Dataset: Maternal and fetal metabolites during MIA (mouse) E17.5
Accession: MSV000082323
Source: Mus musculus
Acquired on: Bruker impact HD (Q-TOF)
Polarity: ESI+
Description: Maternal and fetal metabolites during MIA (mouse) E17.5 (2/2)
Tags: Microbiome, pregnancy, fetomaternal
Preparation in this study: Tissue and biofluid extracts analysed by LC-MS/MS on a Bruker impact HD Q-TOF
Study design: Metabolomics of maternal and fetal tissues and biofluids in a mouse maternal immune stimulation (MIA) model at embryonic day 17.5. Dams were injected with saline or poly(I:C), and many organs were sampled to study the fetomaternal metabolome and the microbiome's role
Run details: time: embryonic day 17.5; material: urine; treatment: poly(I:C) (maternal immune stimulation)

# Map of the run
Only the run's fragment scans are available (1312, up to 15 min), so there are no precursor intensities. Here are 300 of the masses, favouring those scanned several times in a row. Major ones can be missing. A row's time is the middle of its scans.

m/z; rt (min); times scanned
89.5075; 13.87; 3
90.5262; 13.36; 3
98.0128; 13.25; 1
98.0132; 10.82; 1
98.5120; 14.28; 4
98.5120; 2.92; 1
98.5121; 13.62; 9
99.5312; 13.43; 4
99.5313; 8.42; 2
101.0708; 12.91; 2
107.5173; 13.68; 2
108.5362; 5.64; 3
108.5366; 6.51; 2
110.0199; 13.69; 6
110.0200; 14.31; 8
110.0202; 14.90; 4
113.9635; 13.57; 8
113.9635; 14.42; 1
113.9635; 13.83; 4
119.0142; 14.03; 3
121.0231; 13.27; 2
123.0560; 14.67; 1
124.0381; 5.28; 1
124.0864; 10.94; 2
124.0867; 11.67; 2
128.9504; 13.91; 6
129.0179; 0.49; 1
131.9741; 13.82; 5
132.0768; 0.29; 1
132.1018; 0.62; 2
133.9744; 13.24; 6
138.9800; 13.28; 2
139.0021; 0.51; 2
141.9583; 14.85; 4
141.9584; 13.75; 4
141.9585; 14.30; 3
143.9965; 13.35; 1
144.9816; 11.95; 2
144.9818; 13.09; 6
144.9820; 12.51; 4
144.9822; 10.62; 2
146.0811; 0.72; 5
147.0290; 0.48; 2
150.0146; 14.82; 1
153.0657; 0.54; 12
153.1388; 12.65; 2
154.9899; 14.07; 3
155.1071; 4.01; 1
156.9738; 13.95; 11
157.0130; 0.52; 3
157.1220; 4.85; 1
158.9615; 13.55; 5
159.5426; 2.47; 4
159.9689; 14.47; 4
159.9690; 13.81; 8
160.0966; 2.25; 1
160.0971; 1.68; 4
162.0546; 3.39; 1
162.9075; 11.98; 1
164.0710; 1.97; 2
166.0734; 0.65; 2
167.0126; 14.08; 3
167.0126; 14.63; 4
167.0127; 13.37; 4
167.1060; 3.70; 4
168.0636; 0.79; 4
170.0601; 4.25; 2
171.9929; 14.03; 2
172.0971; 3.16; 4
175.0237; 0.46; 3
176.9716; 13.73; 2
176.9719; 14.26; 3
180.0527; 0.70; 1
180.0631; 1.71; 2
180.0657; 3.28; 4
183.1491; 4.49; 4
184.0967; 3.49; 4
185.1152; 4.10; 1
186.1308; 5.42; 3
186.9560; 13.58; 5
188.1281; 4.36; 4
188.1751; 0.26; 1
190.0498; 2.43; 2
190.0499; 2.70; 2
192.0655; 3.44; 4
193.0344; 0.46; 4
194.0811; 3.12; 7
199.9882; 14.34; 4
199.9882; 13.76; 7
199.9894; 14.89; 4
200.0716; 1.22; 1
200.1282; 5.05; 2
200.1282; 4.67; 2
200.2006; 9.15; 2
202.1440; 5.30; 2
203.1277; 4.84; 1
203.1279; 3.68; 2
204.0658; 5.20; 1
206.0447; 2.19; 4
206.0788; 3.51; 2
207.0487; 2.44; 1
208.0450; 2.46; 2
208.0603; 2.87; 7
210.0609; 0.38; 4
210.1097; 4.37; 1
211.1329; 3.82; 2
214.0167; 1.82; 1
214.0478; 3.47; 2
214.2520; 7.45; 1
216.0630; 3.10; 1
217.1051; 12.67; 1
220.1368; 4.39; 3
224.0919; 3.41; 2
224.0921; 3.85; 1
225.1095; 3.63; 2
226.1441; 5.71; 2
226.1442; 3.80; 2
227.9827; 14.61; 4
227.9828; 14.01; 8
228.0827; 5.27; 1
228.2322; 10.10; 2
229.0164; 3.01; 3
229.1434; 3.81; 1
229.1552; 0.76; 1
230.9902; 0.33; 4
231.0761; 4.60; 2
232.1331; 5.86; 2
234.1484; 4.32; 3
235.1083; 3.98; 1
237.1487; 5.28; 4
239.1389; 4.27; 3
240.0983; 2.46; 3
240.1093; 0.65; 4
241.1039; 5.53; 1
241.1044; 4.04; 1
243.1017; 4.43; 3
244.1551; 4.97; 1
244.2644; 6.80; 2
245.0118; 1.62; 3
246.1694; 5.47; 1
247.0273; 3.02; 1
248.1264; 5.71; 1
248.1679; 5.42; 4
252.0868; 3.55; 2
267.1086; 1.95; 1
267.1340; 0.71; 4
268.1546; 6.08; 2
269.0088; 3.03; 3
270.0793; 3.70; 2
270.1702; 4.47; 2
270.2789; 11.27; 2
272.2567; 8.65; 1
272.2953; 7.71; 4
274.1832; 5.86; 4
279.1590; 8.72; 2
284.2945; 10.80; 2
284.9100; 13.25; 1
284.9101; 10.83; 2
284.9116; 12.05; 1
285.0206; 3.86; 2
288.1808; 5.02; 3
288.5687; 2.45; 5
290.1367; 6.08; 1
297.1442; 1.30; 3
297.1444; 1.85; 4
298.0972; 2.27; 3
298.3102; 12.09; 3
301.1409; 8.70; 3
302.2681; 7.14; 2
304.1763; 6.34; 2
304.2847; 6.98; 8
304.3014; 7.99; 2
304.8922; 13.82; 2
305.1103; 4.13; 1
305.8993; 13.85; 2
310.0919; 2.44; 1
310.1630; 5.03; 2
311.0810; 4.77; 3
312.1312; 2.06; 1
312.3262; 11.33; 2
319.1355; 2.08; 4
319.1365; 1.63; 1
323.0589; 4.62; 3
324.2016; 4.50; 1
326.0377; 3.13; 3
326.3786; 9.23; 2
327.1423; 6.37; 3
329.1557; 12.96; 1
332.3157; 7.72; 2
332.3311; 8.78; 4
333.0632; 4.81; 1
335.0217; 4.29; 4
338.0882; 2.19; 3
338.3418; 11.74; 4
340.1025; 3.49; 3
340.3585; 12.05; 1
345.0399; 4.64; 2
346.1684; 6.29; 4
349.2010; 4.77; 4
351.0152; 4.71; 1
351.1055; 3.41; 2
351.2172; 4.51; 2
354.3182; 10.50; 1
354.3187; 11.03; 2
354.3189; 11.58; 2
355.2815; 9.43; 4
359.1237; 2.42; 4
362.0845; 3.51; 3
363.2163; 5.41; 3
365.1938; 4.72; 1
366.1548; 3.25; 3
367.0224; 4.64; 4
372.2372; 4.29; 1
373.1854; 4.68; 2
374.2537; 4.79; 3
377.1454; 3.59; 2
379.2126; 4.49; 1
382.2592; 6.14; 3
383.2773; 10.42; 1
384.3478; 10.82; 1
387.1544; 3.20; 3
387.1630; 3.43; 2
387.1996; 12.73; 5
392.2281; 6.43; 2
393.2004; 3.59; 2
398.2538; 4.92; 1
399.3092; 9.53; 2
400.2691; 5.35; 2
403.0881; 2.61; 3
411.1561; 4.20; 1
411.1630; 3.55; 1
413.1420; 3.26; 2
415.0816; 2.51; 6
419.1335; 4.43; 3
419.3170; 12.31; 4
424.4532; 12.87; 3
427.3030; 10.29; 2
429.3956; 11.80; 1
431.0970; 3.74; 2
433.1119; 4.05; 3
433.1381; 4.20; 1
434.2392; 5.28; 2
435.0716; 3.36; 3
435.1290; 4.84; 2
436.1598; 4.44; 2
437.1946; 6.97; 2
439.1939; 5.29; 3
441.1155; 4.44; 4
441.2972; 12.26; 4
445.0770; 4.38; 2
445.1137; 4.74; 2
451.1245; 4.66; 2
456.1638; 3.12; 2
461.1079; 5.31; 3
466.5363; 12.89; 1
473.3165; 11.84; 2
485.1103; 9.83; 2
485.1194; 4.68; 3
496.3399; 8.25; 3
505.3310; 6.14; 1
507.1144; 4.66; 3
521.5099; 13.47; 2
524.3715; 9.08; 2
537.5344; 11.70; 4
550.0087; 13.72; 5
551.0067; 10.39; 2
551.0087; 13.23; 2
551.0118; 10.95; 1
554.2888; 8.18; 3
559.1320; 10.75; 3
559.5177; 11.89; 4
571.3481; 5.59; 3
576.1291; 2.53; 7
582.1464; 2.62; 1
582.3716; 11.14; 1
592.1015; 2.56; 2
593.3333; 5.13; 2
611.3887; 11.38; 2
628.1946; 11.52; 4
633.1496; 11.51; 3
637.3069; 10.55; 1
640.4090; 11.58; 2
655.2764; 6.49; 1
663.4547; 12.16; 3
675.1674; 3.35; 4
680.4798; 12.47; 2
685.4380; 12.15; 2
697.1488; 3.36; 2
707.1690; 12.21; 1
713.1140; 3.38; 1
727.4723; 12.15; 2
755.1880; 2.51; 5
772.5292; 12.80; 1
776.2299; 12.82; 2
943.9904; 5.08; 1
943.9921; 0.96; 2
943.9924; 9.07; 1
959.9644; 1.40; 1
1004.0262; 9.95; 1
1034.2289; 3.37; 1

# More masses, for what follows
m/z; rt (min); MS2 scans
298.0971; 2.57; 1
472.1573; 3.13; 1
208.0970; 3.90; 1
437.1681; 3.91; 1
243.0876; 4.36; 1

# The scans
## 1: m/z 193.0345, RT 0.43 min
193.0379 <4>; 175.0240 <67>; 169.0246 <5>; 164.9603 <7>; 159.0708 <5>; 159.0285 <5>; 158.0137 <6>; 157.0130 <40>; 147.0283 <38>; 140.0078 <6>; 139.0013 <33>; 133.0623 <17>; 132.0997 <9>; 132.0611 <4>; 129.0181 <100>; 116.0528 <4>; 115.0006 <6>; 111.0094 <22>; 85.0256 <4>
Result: [M+H]+ of Citric acid (C6H8O7); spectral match. O=C(O)CC(O)(CC(=O)O)C(=O)O.
Peaks:
- 129.0181 C5H5O4+ (loss of CH2O2 + H2O)
- 147.0283 C5H7O5+ (loss of CH2O2)
- 157.0130 C6H5O5+ (loss of 2 H2O)
- 175.0240 C6H7O6+ (loss of H2O)

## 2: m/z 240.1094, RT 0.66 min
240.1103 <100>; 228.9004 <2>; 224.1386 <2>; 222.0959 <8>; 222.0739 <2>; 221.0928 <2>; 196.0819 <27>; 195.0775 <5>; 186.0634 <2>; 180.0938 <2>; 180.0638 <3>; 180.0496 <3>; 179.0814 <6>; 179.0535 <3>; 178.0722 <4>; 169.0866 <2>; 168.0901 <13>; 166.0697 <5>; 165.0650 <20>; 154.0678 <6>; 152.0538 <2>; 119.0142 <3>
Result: C9H13N5O3, [M+H]+: Dihydrobiopterin or an isomer (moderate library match). CC(O)C(O)C1=Nc2c([nH]c(N)nc2=O)NC1.
Peaks:
- 165.0650 C8H9N2O2+ (loss of CH5N3O)
- 178.0722 C7H8N5O+ (loss of C2H6O2)
- 196.0819 C7H10N5O2+ (loss of C2H4O)
- 240.1103 C9H14N5O3+ precursor

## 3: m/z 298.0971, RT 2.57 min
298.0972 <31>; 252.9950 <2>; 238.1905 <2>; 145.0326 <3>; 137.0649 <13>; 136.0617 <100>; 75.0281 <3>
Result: Tentatively 5'-methylthioadenosine, CSCC1OC(n2cnc3c(N)ncnc32)C(O)C1O (C11H15N5O3S, [M+H]+). A better scan would help confirm this.
Peaks:
- 136.0617 C5H6N5+
- 298.0972 C11H16N5O3S+ precursor
Candidates for C11H15N5O3S [M+H]+, with the chance of each:
- 5'-methylthioadenosine, CSCC1OC(n2cnc3c(N)ncnc32)C(O)C1O: 68%
- other: 32%

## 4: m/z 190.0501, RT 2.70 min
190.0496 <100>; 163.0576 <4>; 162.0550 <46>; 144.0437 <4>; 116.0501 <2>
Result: Tentatively Kynurenic acid, O=C(O)c1cc(=O)c2ccccc2[nH]1 (C10H7NO3, [M+H]+). Class: Quinolines and derivatives.
Peaks:
- 144.0437 C9H6NO+ (loss of CH2O2)
- 162.0550 C9H8NO2+ (loss of CO)
- 190.0496 C10H8NO3+ precursor
Candidates for C10H7NO3 [M+H]+, with the chance of each:
- Kynurenic acid, O=C(O)c1cc(=O)c2ccccc2[nH]1: 69%
- 8-hydroxy-2-quinolinecarboxylic acid, O=C(O)c1ccc2cccc(O)c2n1: 5%
- other: 26%

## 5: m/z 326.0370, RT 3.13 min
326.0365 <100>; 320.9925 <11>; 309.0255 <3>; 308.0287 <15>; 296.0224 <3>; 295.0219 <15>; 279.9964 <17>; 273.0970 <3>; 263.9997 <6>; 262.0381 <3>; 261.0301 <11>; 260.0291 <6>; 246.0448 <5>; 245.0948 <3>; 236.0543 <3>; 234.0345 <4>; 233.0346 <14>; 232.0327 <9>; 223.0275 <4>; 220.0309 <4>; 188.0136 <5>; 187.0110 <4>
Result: [M+H]+ of C11H11N5O3S2, probably Urothion, CSc1c(C(O)CO)sc2nc3nc(N)[nH]c(=O)c3nc12.
Peaks:
- 187.0110 C5H7N4S2+
- 188.0136 C5H6N3O3S+
- 223.0275 C8H7N4O2S+
- 234.0345 C10H8N3O2S+ (loss of CH4N2OS)
- 246.0448 C10H8N5OS+ (loss of CH4O2S)
- 262.0381 C10H8N5O2S+ (loss of CH4OS)
- 263.9997 C9H6N5OS2+ from *c1sc2nc3nc(N)[nH]c(=O)c3nc2c1SC
- 279.9964 C9H6N5O2S2+ (loss of C2H6O)
- 308.0287 C11H10N5O2S2+ (loss of H2O)
- 326.0365 C11H12N5O3S2+ precursor
Candidates for C11H11N5O3S2 [M+H]+, with the chance of each:
- Urothion, CSc1c(C(O)CO)sc2nc3nc(N)[nH]c(=O)c3nc12: 72%
- other: 28%

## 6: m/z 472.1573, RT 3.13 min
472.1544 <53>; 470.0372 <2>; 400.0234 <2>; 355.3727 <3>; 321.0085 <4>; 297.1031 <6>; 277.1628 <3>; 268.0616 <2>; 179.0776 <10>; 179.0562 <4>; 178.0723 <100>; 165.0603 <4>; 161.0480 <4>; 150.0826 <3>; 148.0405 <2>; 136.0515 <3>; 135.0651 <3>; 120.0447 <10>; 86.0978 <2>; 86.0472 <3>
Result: Tentatively 10-Formyldihydrofolate, Nc1nc2c(c(=O)[nH]1)N=C(CN(C=O)c1ccc(C(=O)NC(CCC(=O)O)C(=O)O)cc1)CN2 (C20H21N7O7, [M+H]+).
Peaks:
- 120.0447 C7H6NO+
- 472.1544 C20H22N7O7+ precursor
Candidates for C20H21N7O7 [M+H]+, with the chance of each:
- 10-Formyldihydrofolate, Nc1nc2c(c(=O)[nH]1)N=C(CN(C=O)c1ccc(C(=O)NC(CCC(=O)O)C(=O)O)cc1)CN2: 54%
- Nc1nc2c(c(=O)[nH]1)N=C(CNc1ccc(C(=O)NC(CCC(=O)OC=O)C(=O)O)cc1)CN2: 5%
- other: 41%

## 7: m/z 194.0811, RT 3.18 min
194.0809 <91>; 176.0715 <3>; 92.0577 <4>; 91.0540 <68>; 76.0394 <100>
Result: [M+H]+, C10H11NO3, O=C(O)CNC(=O)Cc1ccccc1, Phenylacetylglycine [level 2].
Peaks:
- 76.0394 C2H6NO2+
- 91.0540 C7H7+ benzyl/tropylium
- 176.0715 C10H10NO2+ (loss of H2O)
- 194.0809 C10H12NO3+ precursor

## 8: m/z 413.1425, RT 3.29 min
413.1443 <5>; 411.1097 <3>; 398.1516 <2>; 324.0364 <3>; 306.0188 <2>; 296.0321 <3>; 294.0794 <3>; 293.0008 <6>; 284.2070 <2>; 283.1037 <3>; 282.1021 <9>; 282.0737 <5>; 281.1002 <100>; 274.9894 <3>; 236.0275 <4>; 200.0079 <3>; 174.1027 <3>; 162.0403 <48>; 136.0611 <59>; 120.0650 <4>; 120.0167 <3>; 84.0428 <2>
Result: [M+H]+ of C15H20N6O8; probably N6-Threonylcarbamoyladenosine, CC(O)C(NC(=O)Nc1ncnc2c1ncn2C1OC(CO)C(O)C1O)C(=O)O or a near isomer.
Peaks:
- 281.1002 C10H13N6O4+
- 413.1443 C15H21N6O8+ precursor
Candidates for C15H20N6O8 [M+H]+, with the chance of each:
- N6-Threonylcarbamoyladenosine, CC(O)C(NC(=O)Nc1ncnc2c1ncn2C1OC(CO)C(O)C1O)C(=O)O: 42%
- other: 58%

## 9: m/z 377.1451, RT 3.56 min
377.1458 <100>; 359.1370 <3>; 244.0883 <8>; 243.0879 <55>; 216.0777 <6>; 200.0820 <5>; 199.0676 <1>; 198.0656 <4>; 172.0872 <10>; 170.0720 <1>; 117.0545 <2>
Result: Tentative: Riboflavin (C17H20N4O6, [M+H]+), Cc1cc2nc3c(=O)[nH]c(=O)nc-3n(CC(O)C(O)C(O)CO)c2cc1C, or a close isomer.
Peaks:
- 117.0545 C5H9O3+
- 170.0720 C10H8N3+
- 172.0872 C10H10N3+
- 198.0656 C11H8N3O+
- 200.0820 C11H10N3O+
- 216.0777 C11H10N3O2+
- 377.1458 C17H21N4O6+ precursor

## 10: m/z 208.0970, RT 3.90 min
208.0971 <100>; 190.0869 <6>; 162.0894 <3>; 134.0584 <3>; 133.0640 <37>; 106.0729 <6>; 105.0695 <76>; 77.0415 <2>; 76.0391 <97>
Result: [M+H]+, C11H13NO3, O=C(O)CNC(=O)CCc1ccccc1, Phenylpropionylglycine [level 2].
Peaks:
- 76.0391 C2H6NO2+
- 105.0695 C8H9+ from *CCc1ccccc1
- 133.0640 C9H9O+ from *C(=O)CCc1ccccc1
- 190.0869 C11H12NO2+ (loss of H2O)
- 208.0971 C11H14NO3+ precursor

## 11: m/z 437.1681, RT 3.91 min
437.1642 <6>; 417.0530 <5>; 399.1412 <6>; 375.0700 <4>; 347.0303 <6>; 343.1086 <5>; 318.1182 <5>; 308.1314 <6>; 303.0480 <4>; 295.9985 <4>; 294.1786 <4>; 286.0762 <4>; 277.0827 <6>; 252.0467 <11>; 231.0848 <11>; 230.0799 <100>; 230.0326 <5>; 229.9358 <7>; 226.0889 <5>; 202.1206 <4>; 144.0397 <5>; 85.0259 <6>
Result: Comes out with scan 10, and the two masses fit one molecule, C11H13NO3, as [M+H]+ there and [2M+Na]+ here. [2M+Na]+ of C11H13NO3, probably Phenylpropionylglycine, O=C(O)CNC(=O)CCc1ccccc1. Another ion of the same compound would help confirm this.
Peaks:
- 85.0259 C2H6NaO2+
- 202.1206 C11H17NNaO+
- 252.0467 C9H11NNaO6+
- 437.1642 C22H26N2NaO6+ precursor

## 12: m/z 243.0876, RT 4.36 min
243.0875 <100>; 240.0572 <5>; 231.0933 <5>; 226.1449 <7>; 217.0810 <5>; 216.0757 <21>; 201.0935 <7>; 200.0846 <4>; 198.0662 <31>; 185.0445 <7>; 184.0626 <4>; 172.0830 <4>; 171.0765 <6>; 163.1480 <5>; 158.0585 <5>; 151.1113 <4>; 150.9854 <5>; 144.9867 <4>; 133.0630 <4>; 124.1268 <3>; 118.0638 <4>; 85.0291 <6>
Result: Tentatively lumichrome, Cc1cc2nc3[nH]c(=O)[nH]c(=O)c3nc2cc1C (C12H10N4O2, [M+H]+).
Peaks:
- 85.0291 C4H5O2+
- 118.0638 C8H8N+
- 185.0445 C9H5N4O+ (loss of C3H6O)
- 198.0662 C11H8N3O+ (loss of CH3NO)
- 216.0757 C11H10N3O2+ (loss of HCN)
- 243.0875 C12H11N4O2+ precursor
Candidates for C12H10N4O2 [M+H]+, with the chance of each:
- lumichrome, Cc1cc2nc3[nH]c(=O)[nH]c(=O)c3nc2cc1C: 57%
- other: 43%

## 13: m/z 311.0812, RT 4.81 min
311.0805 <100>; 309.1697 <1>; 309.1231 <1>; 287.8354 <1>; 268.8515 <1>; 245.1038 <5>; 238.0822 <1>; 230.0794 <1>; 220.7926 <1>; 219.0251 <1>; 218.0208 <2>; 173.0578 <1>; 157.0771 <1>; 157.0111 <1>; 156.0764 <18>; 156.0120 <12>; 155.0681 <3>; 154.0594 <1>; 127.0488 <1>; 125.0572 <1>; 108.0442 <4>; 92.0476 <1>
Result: Level 2: Sulfadimethoxine | C12H14N4O4S | [M+H]+ | COc1cc(NS(=O)(=O)c2ccc(N)cc2)nc(OC)n1 Could also be Sulfadoxine (COc1ncnc(NS(=O)(=O)c2ccc(N)cc2)c1OC).
Peaks:
- 108.0442 C6H6NO+
- 156.0120 C6H6NO2S+
- 156.0764 C6H10N3O2+
- 245.1038 C12H13N4O2+ (loss of H2O2S)
- 311.0805 C12H15N4O4S+ precursor

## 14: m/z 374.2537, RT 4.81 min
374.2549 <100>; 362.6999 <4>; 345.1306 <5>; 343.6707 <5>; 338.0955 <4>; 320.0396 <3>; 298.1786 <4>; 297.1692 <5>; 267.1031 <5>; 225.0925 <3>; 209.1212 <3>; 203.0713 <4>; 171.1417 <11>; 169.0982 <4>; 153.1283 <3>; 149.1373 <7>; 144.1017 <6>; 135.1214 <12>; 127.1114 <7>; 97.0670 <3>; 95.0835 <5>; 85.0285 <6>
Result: acylcarnitine; CAR 12:1;O2; C19H35NO6; [M+H]+.
Peaks:
- 85.0285 C4H5O2+
- 127.1114 C8H15O+
- 144.1017 C7H14NO2+
- 153.1283 C10H17O+
- 203.0713 C12H11O3+
- 297.1692 C16H25O5+
- 374.2549 C19H36NO6+ precursor

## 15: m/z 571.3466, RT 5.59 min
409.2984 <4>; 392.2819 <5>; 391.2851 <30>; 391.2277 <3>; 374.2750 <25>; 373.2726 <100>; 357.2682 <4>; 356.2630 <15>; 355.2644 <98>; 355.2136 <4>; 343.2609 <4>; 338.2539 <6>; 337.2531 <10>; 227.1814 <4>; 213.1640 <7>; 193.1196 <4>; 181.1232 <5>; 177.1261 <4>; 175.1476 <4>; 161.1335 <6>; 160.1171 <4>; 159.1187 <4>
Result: Tentatively CC(CCC(=O)O)C1CCC2C3C(O)CC4CC(OC5OC(CO)C(O)C(O)C5O)CCC4(C)C3CC(O)C12C or a related isomer (C30H50O10, [M+H]+).

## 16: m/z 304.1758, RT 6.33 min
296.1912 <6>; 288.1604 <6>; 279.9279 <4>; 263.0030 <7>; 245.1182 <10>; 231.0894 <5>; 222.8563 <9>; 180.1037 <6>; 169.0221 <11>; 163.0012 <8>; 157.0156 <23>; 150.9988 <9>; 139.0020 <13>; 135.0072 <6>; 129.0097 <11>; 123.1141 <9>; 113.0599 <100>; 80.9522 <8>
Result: Tentatively C=C(C)C(=O)OCCOCCOCCOC(=O)C(=C)C (C14H22O6, [M+NH4]+). A better scan would help confirm this.
Peaks:
- 113.0599 C6H9O2+
Candidates for C14H22O6 [M+NH4]+, with the chance of each:
- C=C(C)C(=O)OCCOCCOCCOC(=O)C(=C)C: 62%
- other: 38%

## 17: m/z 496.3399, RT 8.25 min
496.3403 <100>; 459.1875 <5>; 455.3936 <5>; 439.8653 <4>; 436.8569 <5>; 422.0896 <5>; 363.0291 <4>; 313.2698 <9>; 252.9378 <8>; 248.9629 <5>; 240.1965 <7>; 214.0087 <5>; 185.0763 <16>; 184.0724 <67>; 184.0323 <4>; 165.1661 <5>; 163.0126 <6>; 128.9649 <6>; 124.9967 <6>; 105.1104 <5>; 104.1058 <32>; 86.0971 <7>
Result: Lipid: LPC 16:0 (C24H50NO7P, [M+H]+). Branching and the place of the chain on the backbone are not determined.
Peaks:
- 86.0971 C5H12N+
- 104.1058 C5H14NO+
- 184.0724 C5H15NO4P+
- 240.1965 C14H26NO2+
- 496.3403 C24H51NO7P+ precursor

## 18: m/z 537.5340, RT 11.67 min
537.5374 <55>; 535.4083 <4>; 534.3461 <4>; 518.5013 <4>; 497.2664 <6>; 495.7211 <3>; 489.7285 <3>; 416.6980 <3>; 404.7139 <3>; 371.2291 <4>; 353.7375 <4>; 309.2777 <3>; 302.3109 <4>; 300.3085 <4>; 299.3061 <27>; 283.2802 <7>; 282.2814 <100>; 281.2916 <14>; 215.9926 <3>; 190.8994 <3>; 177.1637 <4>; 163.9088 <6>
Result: Tentatively N-[2-(hexadecanoylamino)ethyl]hexadecanamide, CCCCCCCCCCCCCCCC(=O)NCCNC(=O)CCCCCCCCCCCCCCC or a related isomer (C34H68N2O2, [M+H]+). A better scan would help confirm this.
Peaks:
- 177.1637 C13H21+
- 282.2814 C18H36NO+
- 299.3061 C18H39N2O+
- 537.5374 C34H69N2O2+ precursor

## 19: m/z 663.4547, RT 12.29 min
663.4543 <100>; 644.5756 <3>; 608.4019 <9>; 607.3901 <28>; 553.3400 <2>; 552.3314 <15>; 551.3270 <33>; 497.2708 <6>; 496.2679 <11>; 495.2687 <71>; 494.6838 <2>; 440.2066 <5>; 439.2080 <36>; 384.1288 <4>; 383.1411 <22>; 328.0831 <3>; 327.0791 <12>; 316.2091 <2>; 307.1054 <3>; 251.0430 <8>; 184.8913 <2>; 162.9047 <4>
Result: [M+H]+ of C42H63O4P; probably Tris(2,4-di-tert-butylphenyl)phosphate, CC(C)(C)c1ccc(OP(=O)(Oc2ccc(C(C)(C)C)cc2C(C)(C)C)Oc2ccc(C(C)(C)C)cc2C(C)(C)C)c(C(C)(C)C)c1 or a near isomer. Class: Organic phosphoric acids and derivatives.
Peaks:
- 383.1411 C22H24O4P+
- 495.2687 C30H40O4P+
- 551.3270 C34H48O4P+
- 607.3901 C38H56O4P+ (loss of C4H8)
- 663.4543 C42H64O4P+ precursor
Candidates for C42H63O4P [M+H]+, with the chance of each:
- Tris(2,4-di-tert-butylphenyl)phosphate, CC(C)(C)c1ccc(OP(=O)(Oc2ccc(C(C)(C)C)cc2C(C)(C)C)Oc2ccc(C(C)(C)C)cc2C(C)(C)C)c(C(C)(C)C)c1: 41%
- other: 59%

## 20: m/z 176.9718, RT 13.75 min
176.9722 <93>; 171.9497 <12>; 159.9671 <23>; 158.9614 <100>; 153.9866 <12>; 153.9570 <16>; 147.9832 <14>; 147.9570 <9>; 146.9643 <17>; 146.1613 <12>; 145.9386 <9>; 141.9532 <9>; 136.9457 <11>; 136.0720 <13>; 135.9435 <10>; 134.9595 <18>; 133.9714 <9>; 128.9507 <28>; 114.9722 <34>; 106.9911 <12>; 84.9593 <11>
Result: [M+H]+ of CH6O6P2, probably Medronic acid, O=P(O)(O)CP(=O)(O)O.

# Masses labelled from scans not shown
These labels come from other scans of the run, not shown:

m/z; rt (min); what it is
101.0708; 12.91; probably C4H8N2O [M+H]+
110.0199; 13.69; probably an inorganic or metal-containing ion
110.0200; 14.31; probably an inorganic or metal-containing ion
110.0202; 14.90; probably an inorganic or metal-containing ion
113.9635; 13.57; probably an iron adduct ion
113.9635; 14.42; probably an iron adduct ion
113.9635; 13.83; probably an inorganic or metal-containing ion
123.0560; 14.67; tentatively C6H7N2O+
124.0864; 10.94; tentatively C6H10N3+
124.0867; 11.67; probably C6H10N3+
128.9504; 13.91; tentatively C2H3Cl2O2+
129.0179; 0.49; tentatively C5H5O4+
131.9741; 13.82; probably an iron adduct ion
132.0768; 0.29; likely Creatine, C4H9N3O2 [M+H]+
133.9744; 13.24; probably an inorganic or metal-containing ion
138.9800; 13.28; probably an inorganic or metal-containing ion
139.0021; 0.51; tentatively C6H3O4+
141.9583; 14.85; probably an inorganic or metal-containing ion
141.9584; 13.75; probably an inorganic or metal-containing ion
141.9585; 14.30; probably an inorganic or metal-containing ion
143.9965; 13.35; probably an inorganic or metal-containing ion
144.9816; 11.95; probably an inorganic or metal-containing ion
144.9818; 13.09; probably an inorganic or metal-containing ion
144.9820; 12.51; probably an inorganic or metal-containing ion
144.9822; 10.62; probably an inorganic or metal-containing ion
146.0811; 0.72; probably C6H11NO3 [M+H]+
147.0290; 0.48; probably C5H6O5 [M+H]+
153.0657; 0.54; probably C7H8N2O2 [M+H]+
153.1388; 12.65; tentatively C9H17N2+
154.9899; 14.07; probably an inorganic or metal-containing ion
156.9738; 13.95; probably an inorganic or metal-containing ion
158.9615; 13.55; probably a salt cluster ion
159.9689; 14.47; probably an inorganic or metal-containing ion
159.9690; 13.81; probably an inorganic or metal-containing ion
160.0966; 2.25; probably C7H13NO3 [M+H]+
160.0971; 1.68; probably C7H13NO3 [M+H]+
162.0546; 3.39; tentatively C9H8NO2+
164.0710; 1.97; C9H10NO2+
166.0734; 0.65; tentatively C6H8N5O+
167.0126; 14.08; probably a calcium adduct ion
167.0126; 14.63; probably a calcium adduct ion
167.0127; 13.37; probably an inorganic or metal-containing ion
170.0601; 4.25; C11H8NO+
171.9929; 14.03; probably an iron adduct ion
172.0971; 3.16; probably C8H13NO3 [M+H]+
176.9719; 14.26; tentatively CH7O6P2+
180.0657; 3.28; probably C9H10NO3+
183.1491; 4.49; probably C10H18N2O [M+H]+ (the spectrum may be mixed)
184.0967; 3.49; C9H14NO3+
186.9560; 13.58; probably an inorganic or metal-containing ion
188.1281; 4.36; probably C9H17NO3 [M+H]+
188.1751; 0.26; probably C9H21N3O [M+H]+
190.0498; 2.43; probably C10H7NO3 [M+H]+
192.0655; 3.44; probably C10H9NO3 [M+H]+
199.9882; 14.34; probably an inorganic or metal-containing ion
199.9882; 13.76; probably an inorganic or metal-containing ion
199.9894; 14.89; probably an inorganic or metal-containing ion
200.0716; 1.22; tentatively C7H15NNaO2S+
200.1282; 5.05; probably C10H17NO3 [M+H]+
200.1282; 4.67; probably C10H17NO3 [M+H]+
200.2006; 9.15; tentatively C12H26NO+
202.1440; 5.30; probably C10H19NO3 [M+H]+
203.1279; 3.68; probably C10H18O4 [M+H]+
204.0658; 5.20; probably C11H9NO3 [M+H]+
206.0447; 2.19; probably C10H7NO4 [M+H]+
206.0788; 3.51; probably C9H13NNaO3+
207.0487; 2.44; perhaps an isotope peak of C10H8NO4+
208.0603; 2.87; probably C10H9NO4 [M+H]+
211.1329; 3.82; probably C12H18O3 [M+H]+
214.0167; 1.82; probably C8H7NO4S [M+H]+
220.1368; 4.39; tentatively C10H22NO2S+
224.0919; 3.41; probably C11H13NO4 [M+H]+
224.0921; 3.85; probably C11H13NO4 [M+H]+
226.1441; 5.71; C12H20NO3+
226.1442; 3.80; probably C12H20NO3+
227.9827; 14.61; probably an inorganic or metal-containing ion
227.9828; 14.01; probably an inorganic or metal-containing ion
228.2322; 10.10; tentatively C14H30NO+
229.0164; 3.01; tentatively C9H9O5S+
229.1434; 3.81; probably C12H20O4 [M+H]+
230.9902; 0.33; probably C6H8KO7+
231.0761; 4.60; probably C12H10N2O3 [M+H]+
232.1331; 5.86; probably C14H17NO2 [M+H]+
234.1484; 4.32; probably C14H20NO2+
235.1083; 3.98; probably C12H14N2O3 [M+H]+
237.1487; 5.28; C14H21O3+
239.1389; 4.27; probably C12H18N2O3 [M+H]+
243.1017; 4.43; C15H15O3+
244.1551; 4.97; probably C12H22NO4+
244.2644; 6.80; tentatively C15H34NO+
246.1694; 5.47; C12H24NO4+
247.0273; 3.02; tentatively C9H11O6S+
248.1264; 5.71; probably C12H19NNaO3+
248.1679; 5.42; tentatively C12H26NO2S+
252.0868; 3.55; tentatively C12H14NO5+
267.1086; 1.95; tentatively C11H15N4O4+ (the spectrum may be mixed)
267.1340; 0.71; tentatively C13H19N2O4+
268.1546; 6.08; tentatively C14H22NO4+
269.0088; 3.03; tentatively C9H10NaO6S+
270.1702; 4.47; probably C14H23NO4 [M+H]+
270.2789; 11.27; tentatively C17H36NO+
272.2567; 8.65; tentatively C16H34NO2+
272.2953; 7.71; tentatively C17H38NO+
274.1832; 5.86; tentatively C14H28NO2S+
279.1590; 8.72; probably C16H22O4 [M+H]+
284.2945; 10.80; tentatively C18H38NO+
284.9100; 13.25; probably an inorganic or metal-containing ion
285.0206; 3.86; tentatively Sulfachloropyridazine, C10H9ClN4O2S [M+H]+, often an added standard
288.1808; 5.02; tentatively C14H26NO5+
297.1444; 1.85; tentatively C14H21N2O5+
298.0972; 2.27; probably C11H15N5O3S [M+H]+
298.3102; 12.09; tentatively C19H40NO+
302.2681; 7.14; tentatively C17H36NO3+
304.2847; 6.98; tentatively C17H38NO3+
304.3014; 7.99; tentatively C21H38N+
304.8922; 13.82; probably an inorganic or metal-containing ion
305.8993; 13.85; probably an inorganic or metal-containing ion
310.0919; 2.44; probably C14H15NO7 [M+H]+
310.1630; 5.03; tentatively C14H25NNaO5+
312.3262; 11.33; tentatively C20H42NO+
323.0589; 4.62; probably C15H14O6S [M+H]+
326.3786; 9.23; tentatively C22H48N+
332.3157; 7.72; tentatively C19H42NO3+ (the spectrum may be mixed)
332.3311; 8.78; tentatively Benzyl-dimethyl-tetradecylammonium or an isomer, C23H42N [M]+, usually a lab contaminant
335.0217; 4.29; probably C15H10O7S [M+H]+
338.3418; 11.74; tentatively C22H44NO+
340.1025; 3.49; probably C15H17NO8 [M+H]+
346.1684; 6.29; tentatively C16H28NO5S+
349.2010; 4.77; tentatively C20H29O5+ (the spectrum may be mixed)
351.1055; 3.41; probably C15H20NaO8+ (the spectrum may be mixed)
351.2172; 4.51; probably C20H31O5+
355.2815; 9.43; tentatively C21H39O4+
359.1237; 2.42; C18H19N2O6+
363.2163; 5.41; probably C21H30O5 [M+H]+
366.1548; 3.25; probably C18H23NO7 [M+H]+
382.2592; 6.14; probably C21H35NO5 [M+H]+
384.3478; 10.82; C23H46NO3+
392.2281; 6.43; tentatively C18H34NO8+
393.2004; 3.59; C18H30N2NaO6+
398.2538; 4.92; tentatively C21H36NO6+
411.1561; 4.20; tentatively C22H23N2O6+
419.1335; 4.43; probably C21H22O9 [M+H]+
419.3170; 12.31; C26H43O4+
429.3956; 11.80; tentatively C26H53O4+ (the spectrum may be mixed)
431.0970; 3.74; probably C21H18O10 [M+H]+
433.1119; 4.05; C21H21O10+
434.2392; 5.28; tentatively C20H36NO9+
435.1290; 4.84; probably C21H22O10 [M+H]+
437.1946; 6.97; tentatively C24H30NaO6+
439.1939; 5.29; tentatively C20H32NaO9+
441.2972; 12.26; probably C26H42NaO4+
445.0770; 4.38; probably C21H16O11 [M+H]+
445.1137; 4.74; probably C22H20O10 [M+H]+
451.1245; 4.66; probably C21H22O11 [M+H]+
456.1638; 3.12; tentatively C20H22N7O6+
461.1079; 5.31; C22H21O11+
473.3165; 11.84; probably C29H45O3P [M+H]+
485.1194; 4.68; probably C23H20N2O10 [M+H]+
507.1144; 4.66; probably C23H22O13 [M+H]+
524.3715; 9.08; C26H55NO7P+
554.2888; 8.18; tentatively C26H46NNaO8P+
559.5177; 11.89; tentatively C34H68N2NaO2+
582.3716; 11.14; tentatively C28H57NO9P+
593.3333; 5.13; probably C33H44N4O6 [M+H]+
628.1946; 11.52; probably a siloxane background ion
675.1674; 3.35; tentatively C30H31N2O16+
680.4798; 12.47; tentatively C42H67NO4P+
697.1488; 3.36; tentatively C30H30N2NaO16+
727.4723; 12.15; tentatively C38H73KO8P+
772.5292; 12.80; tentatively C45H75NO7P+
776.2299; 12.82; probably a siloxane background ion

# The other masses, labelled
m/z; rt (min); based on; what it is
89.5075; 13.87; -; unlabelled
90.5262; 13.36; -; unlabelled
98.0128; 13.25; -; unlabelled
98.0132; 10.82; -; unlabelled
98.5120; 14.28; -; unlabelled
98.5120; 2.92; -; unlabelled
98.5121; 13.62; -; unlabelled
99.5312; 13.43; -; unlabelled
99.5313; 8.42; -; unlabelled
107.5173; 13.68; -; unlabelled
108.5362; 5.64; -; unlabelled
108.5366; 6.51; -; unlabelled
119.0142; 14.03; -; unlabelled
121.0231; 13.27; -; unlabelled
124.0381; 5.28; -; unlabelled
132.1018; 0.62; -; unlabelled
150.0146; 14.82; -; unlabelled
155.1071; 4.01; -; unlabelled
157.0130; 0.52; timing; probably [M+H-2H2O]+ of the molecule that gives 193.0344 (putatively Citric acid)
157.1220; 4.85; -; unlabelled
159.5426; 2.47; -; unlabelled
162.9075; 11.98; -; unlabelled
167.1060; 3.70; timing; probably [M+H-2H2O]+ of the molecule that gives 203.1279 (C10H18O4)
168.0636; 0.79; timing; probably [M+Na]+ of the molecule that gives 146.0811 (C6H11NO3)
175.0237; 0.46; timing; probably [M+H-H2O]+ of the molecule that gives 193.0344 (putatively Citric acid)
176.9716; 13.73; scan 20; likely Medronic acid, CH6O6P2 [M+H]+
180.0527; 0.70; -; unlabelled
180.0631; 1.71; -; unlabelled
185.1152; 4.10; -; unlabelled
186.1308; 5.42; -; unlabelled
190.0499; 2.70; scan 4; tentatively Kynurenic acid, C10H7NO3 [M+H]+
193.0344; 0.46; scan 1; putatively Citric acid, C6H8O7 [M+H]+
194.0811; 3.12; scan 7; putatively Phenylacetylglycine, C10H11NO3 [M+H]+
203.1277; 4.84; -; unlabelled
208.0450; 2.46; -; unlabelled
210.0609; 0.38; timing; probably [M+NH4]+ of the molecule that gives 193.0344 (putatively Citric acid)
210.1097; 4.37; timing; probably [M+Na]+ of the molecule that gives 188.1281 (C9H17NO3)
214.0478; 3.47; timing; probably [M+Na]+ of the molecule that gives 192.0655 (C10H9NO3)
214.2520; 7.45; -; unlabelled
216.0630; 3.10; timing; probably [M+Na]+ of the molecule that gives 194.0811 (putatively Phenylacetylglycine)
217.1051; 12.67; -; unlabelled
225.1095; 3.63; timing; probably [M+Na]+ of the molecule that gives 203.1279 (C10H18O4)
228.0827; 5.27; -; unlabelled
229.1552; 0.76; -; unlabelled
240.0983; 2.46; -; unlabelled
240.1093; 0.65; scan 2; tentatively Dihydrobiopterin or an isomer, C9H13N5O3 [M+H]+
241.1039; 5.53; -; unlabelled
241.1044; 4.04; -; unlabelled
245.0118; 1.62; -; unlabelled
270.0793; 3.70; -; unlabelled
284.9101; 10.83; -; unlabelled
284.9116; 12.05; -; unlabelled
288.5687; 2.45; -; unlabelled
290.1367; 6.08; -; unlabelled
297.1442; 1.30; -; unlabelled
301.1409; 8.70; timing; probably [M+Na]+ of the molecule that gives 279.1590 (C16H22O4)
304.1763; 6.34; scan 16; tentatively C=C(C)C(=O)OCCOCCOCCOC(=O)C(=C)C, C14H22O6 [M+NH4]+, usually a lab contaminant
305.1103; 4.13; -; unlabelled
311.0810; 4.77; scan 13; putatively Sulfadimethoxine or an isomer, C12H14N4O4S [M+H]+, often an added standard
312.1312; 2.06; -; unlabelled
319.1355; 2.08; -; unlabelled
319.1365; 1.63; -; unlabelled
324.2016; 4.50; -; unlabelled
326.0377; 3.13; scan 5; likely Urothion, C11H11N5O3S2 [M+H]+
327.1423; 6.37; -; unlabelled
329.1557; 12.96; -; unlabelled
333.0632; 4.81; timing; probably [M+Na]+ of the molecule that gives 311.0810 (putatively Sulfadimethoxine or an isomer), often an added standard
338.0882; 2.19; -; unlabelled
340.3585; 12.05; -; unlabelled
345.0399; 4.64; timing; probably [M+Na]+ of the molecule that gives 323.0589 (C15H14O6S)
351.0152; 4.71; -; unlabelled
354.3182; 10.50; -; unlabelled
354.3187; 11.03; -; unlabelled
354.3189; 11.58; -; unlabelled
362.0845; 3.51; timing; probably [M+Na]+ of the molecule that gives 340.1025 (C15H17NO8)
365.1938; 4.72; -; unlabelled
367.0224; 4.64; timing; probably [M+2Na-H]+ of the molecule that gives 323.0589 (C15H14O6S)
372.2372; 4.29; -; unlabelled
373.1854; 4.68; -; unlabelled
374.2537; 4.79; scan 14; CAR 12:1;O2, C19H35NO6 [M+H]+
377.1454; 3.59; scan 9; tentatively Riboflavin or an isomer, C17H20N4O6 [M+H]+
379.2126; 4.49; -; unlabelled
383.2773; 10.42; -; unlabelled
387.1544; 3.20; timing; probably [2M+H]+ of the molecule that gives 194.0811 (putatively Phenylacetylglycine)
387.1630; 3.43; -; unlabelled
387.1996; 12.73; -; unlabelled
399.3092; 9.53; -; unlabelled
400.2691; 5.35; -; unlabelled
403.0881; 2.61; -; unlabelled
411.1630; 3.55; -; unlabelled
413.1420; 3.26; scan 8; likely N6-Threonylcarbamoyladenosine or an isomer, C15H20N6O8 [M+H]+
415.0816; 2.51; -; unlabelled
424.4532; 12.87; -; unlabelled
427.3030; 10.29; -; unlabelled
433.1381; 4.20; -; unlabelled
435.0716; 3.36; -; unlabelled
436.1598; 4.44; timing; probably [M+NH4]+ of the molecule that gives 419.1335 (C21H22O9)
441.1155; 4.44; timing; probably [M+Na]+ of the molecule that gives 419.1335 (C21H22O9)
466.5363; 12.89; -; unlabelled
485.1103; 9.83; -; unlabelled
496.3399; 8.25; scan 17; LPC 16:0, C24H50NO7P [M+H]+
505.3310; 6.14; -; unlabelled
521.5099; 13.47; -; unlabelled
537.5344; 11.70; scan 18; tentatively N-[2-(hexadecanoylamino)ethyl]hexadecanamide or an isomer, C34H68N2O2 [M+H]+, usually a lab contaminant
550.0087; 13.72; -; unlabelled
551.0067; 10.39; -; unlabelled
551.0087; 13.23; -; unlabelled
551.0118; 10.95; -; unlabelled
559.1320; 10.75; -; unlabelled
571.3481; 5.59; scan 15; tentatively CC(CCC(=O)O)C1CCC2C3C(O)CC4CC(OC5OC(CO)C(O)C(O)C5O)CCC4(C)C3CC(O)C12C or an isomer, C30H50O10 [M+H]+
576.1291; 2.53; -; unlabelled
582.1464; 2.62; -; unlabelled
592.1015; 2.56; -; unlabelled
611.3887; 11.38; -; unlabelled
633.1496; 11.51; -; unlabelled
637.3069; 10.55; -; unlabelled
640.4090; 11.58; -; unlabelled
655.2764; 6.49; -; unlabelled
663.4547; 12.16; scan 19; likely Tris(2,4-di-tert-butylphenyl)phosphate or an isomer, C42H63O4P [M+H]+, usually a lab contaminant
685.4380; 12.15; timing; probably [M+Na]+ of the molecule that gives 663.4547 (likely Tris(2,4-di-tert-butylphenyl)phosphate or an isomer), usually a lab contaminant
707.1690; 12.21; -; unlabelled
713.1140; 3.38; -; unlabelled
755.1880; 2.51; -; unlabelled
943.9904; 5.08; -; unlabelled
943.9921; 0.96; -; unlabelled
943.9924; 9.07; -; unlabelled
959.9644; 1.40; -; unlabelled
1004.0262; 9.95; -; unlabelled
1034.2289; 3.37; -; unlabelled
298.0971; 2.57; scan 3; tentatively 5'-methylthioadenosine, C11H15N5O3S [M+H]+
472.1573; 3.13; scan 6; tentatively 10-Formyldihydrofolate, C20H21N7O7 [M+H]+
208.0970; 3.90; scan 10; putatively Phenylpropionylglycine, C11H13NO3 [M+H]+
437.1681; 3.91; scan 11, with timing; probably [2M+Na]+ of the molecule that gives 208.0970 (putatively Phenylpropionylglycine)
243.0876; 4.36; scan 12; tentatively lumichrome, C12H10N4O2 [M+H]+

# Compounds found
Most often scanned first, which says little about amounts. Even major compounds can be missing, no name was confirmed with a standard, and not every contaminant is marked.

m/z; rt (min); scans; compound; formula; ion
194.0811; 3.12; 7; putatively Phenylacetylglycine; C10H11NO3; [M+H]+
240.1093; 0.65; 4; tentatively Dihydrobiopterin or an isomer; C9H13N5O3; [M+H]+
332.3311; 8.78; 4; tentatively Benzyl-dimethyl-tetradecylammonium or an isomer, usually a lab contaminant; C23H42N; [M]+
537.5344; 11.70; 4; tentatively N-[2-(hexadecanoylamino)ethyl]hexadecanamide or an isomer, usually a lab contaminant; C34H68N2O2; [M+H]+
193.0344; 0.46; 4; putatively Citric acid; C6H8O7; [M+H]+
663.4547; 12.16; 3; likely Tris(2,4-di-tert-butylphenyl)phosphate or an isomer, usually a lab contaminant; C42H63O4P; [M+H]+
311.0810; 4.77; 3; putatively Sulfadimethoxine or an isomer, often an added standard; C12H14N4O4S; [M+H]+
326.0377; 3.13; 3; likely Urothion; C11H11N5O3S2; [M+H]+
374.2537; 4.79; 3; CAR 12:1;O2; C19H35NO6; [M+H]+
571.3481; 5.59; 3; tentatively CC(CCC(=O)O)C1CCC2C3C(O)CC4CC(OC5OC(CO)C(O)C(O)C5O)CCC4(C)C3CC(O)C12C or an isomer; C30H50O10; [M+H]+
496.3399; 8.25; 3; LPC 16:0; C24H50NO7P; [M+H]+
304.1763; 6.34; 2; tentatively C=C(C)C(=O)OCCOCCOCCOC(=O)C(=C)C, usually a lab contaminant; C14H22O6; [M+NH4]+
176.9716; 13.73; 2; likely Medronic acid; CH6O6P2; [M+H]+
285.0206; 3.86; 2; tentatively Sulfachloropyridazine, often an added standard; C10H9ClN4O2S; [M+H]+
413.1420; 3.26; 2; likely N6-Threonylcarbamoyladenosine or an isomer; C15H20N6O8; [M+H]+
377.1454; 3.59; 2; tentatively Riboflavin or an isomer; C17H20N4O6; [M+H]+
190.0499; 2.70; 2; tentatively Kynurenic acid; C10H7NO3; [M+H]+
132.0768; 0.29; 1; likely Creatine; C4H9N3O2; [M+H]+
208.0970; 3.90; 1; putatively Phenylpropionylglycine; C11H13NO3; [M+H]+
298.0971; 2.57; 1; tentatively 5'-methylthioadenosine; C11H15N5O3S; [M+H]+
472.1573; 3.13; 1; tentatively 10-Formyldihydrofolate; C20H21N7O7; [M+H]+
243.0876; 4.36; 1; tentatively lumichrome; C12H10N4O2; [M+H]+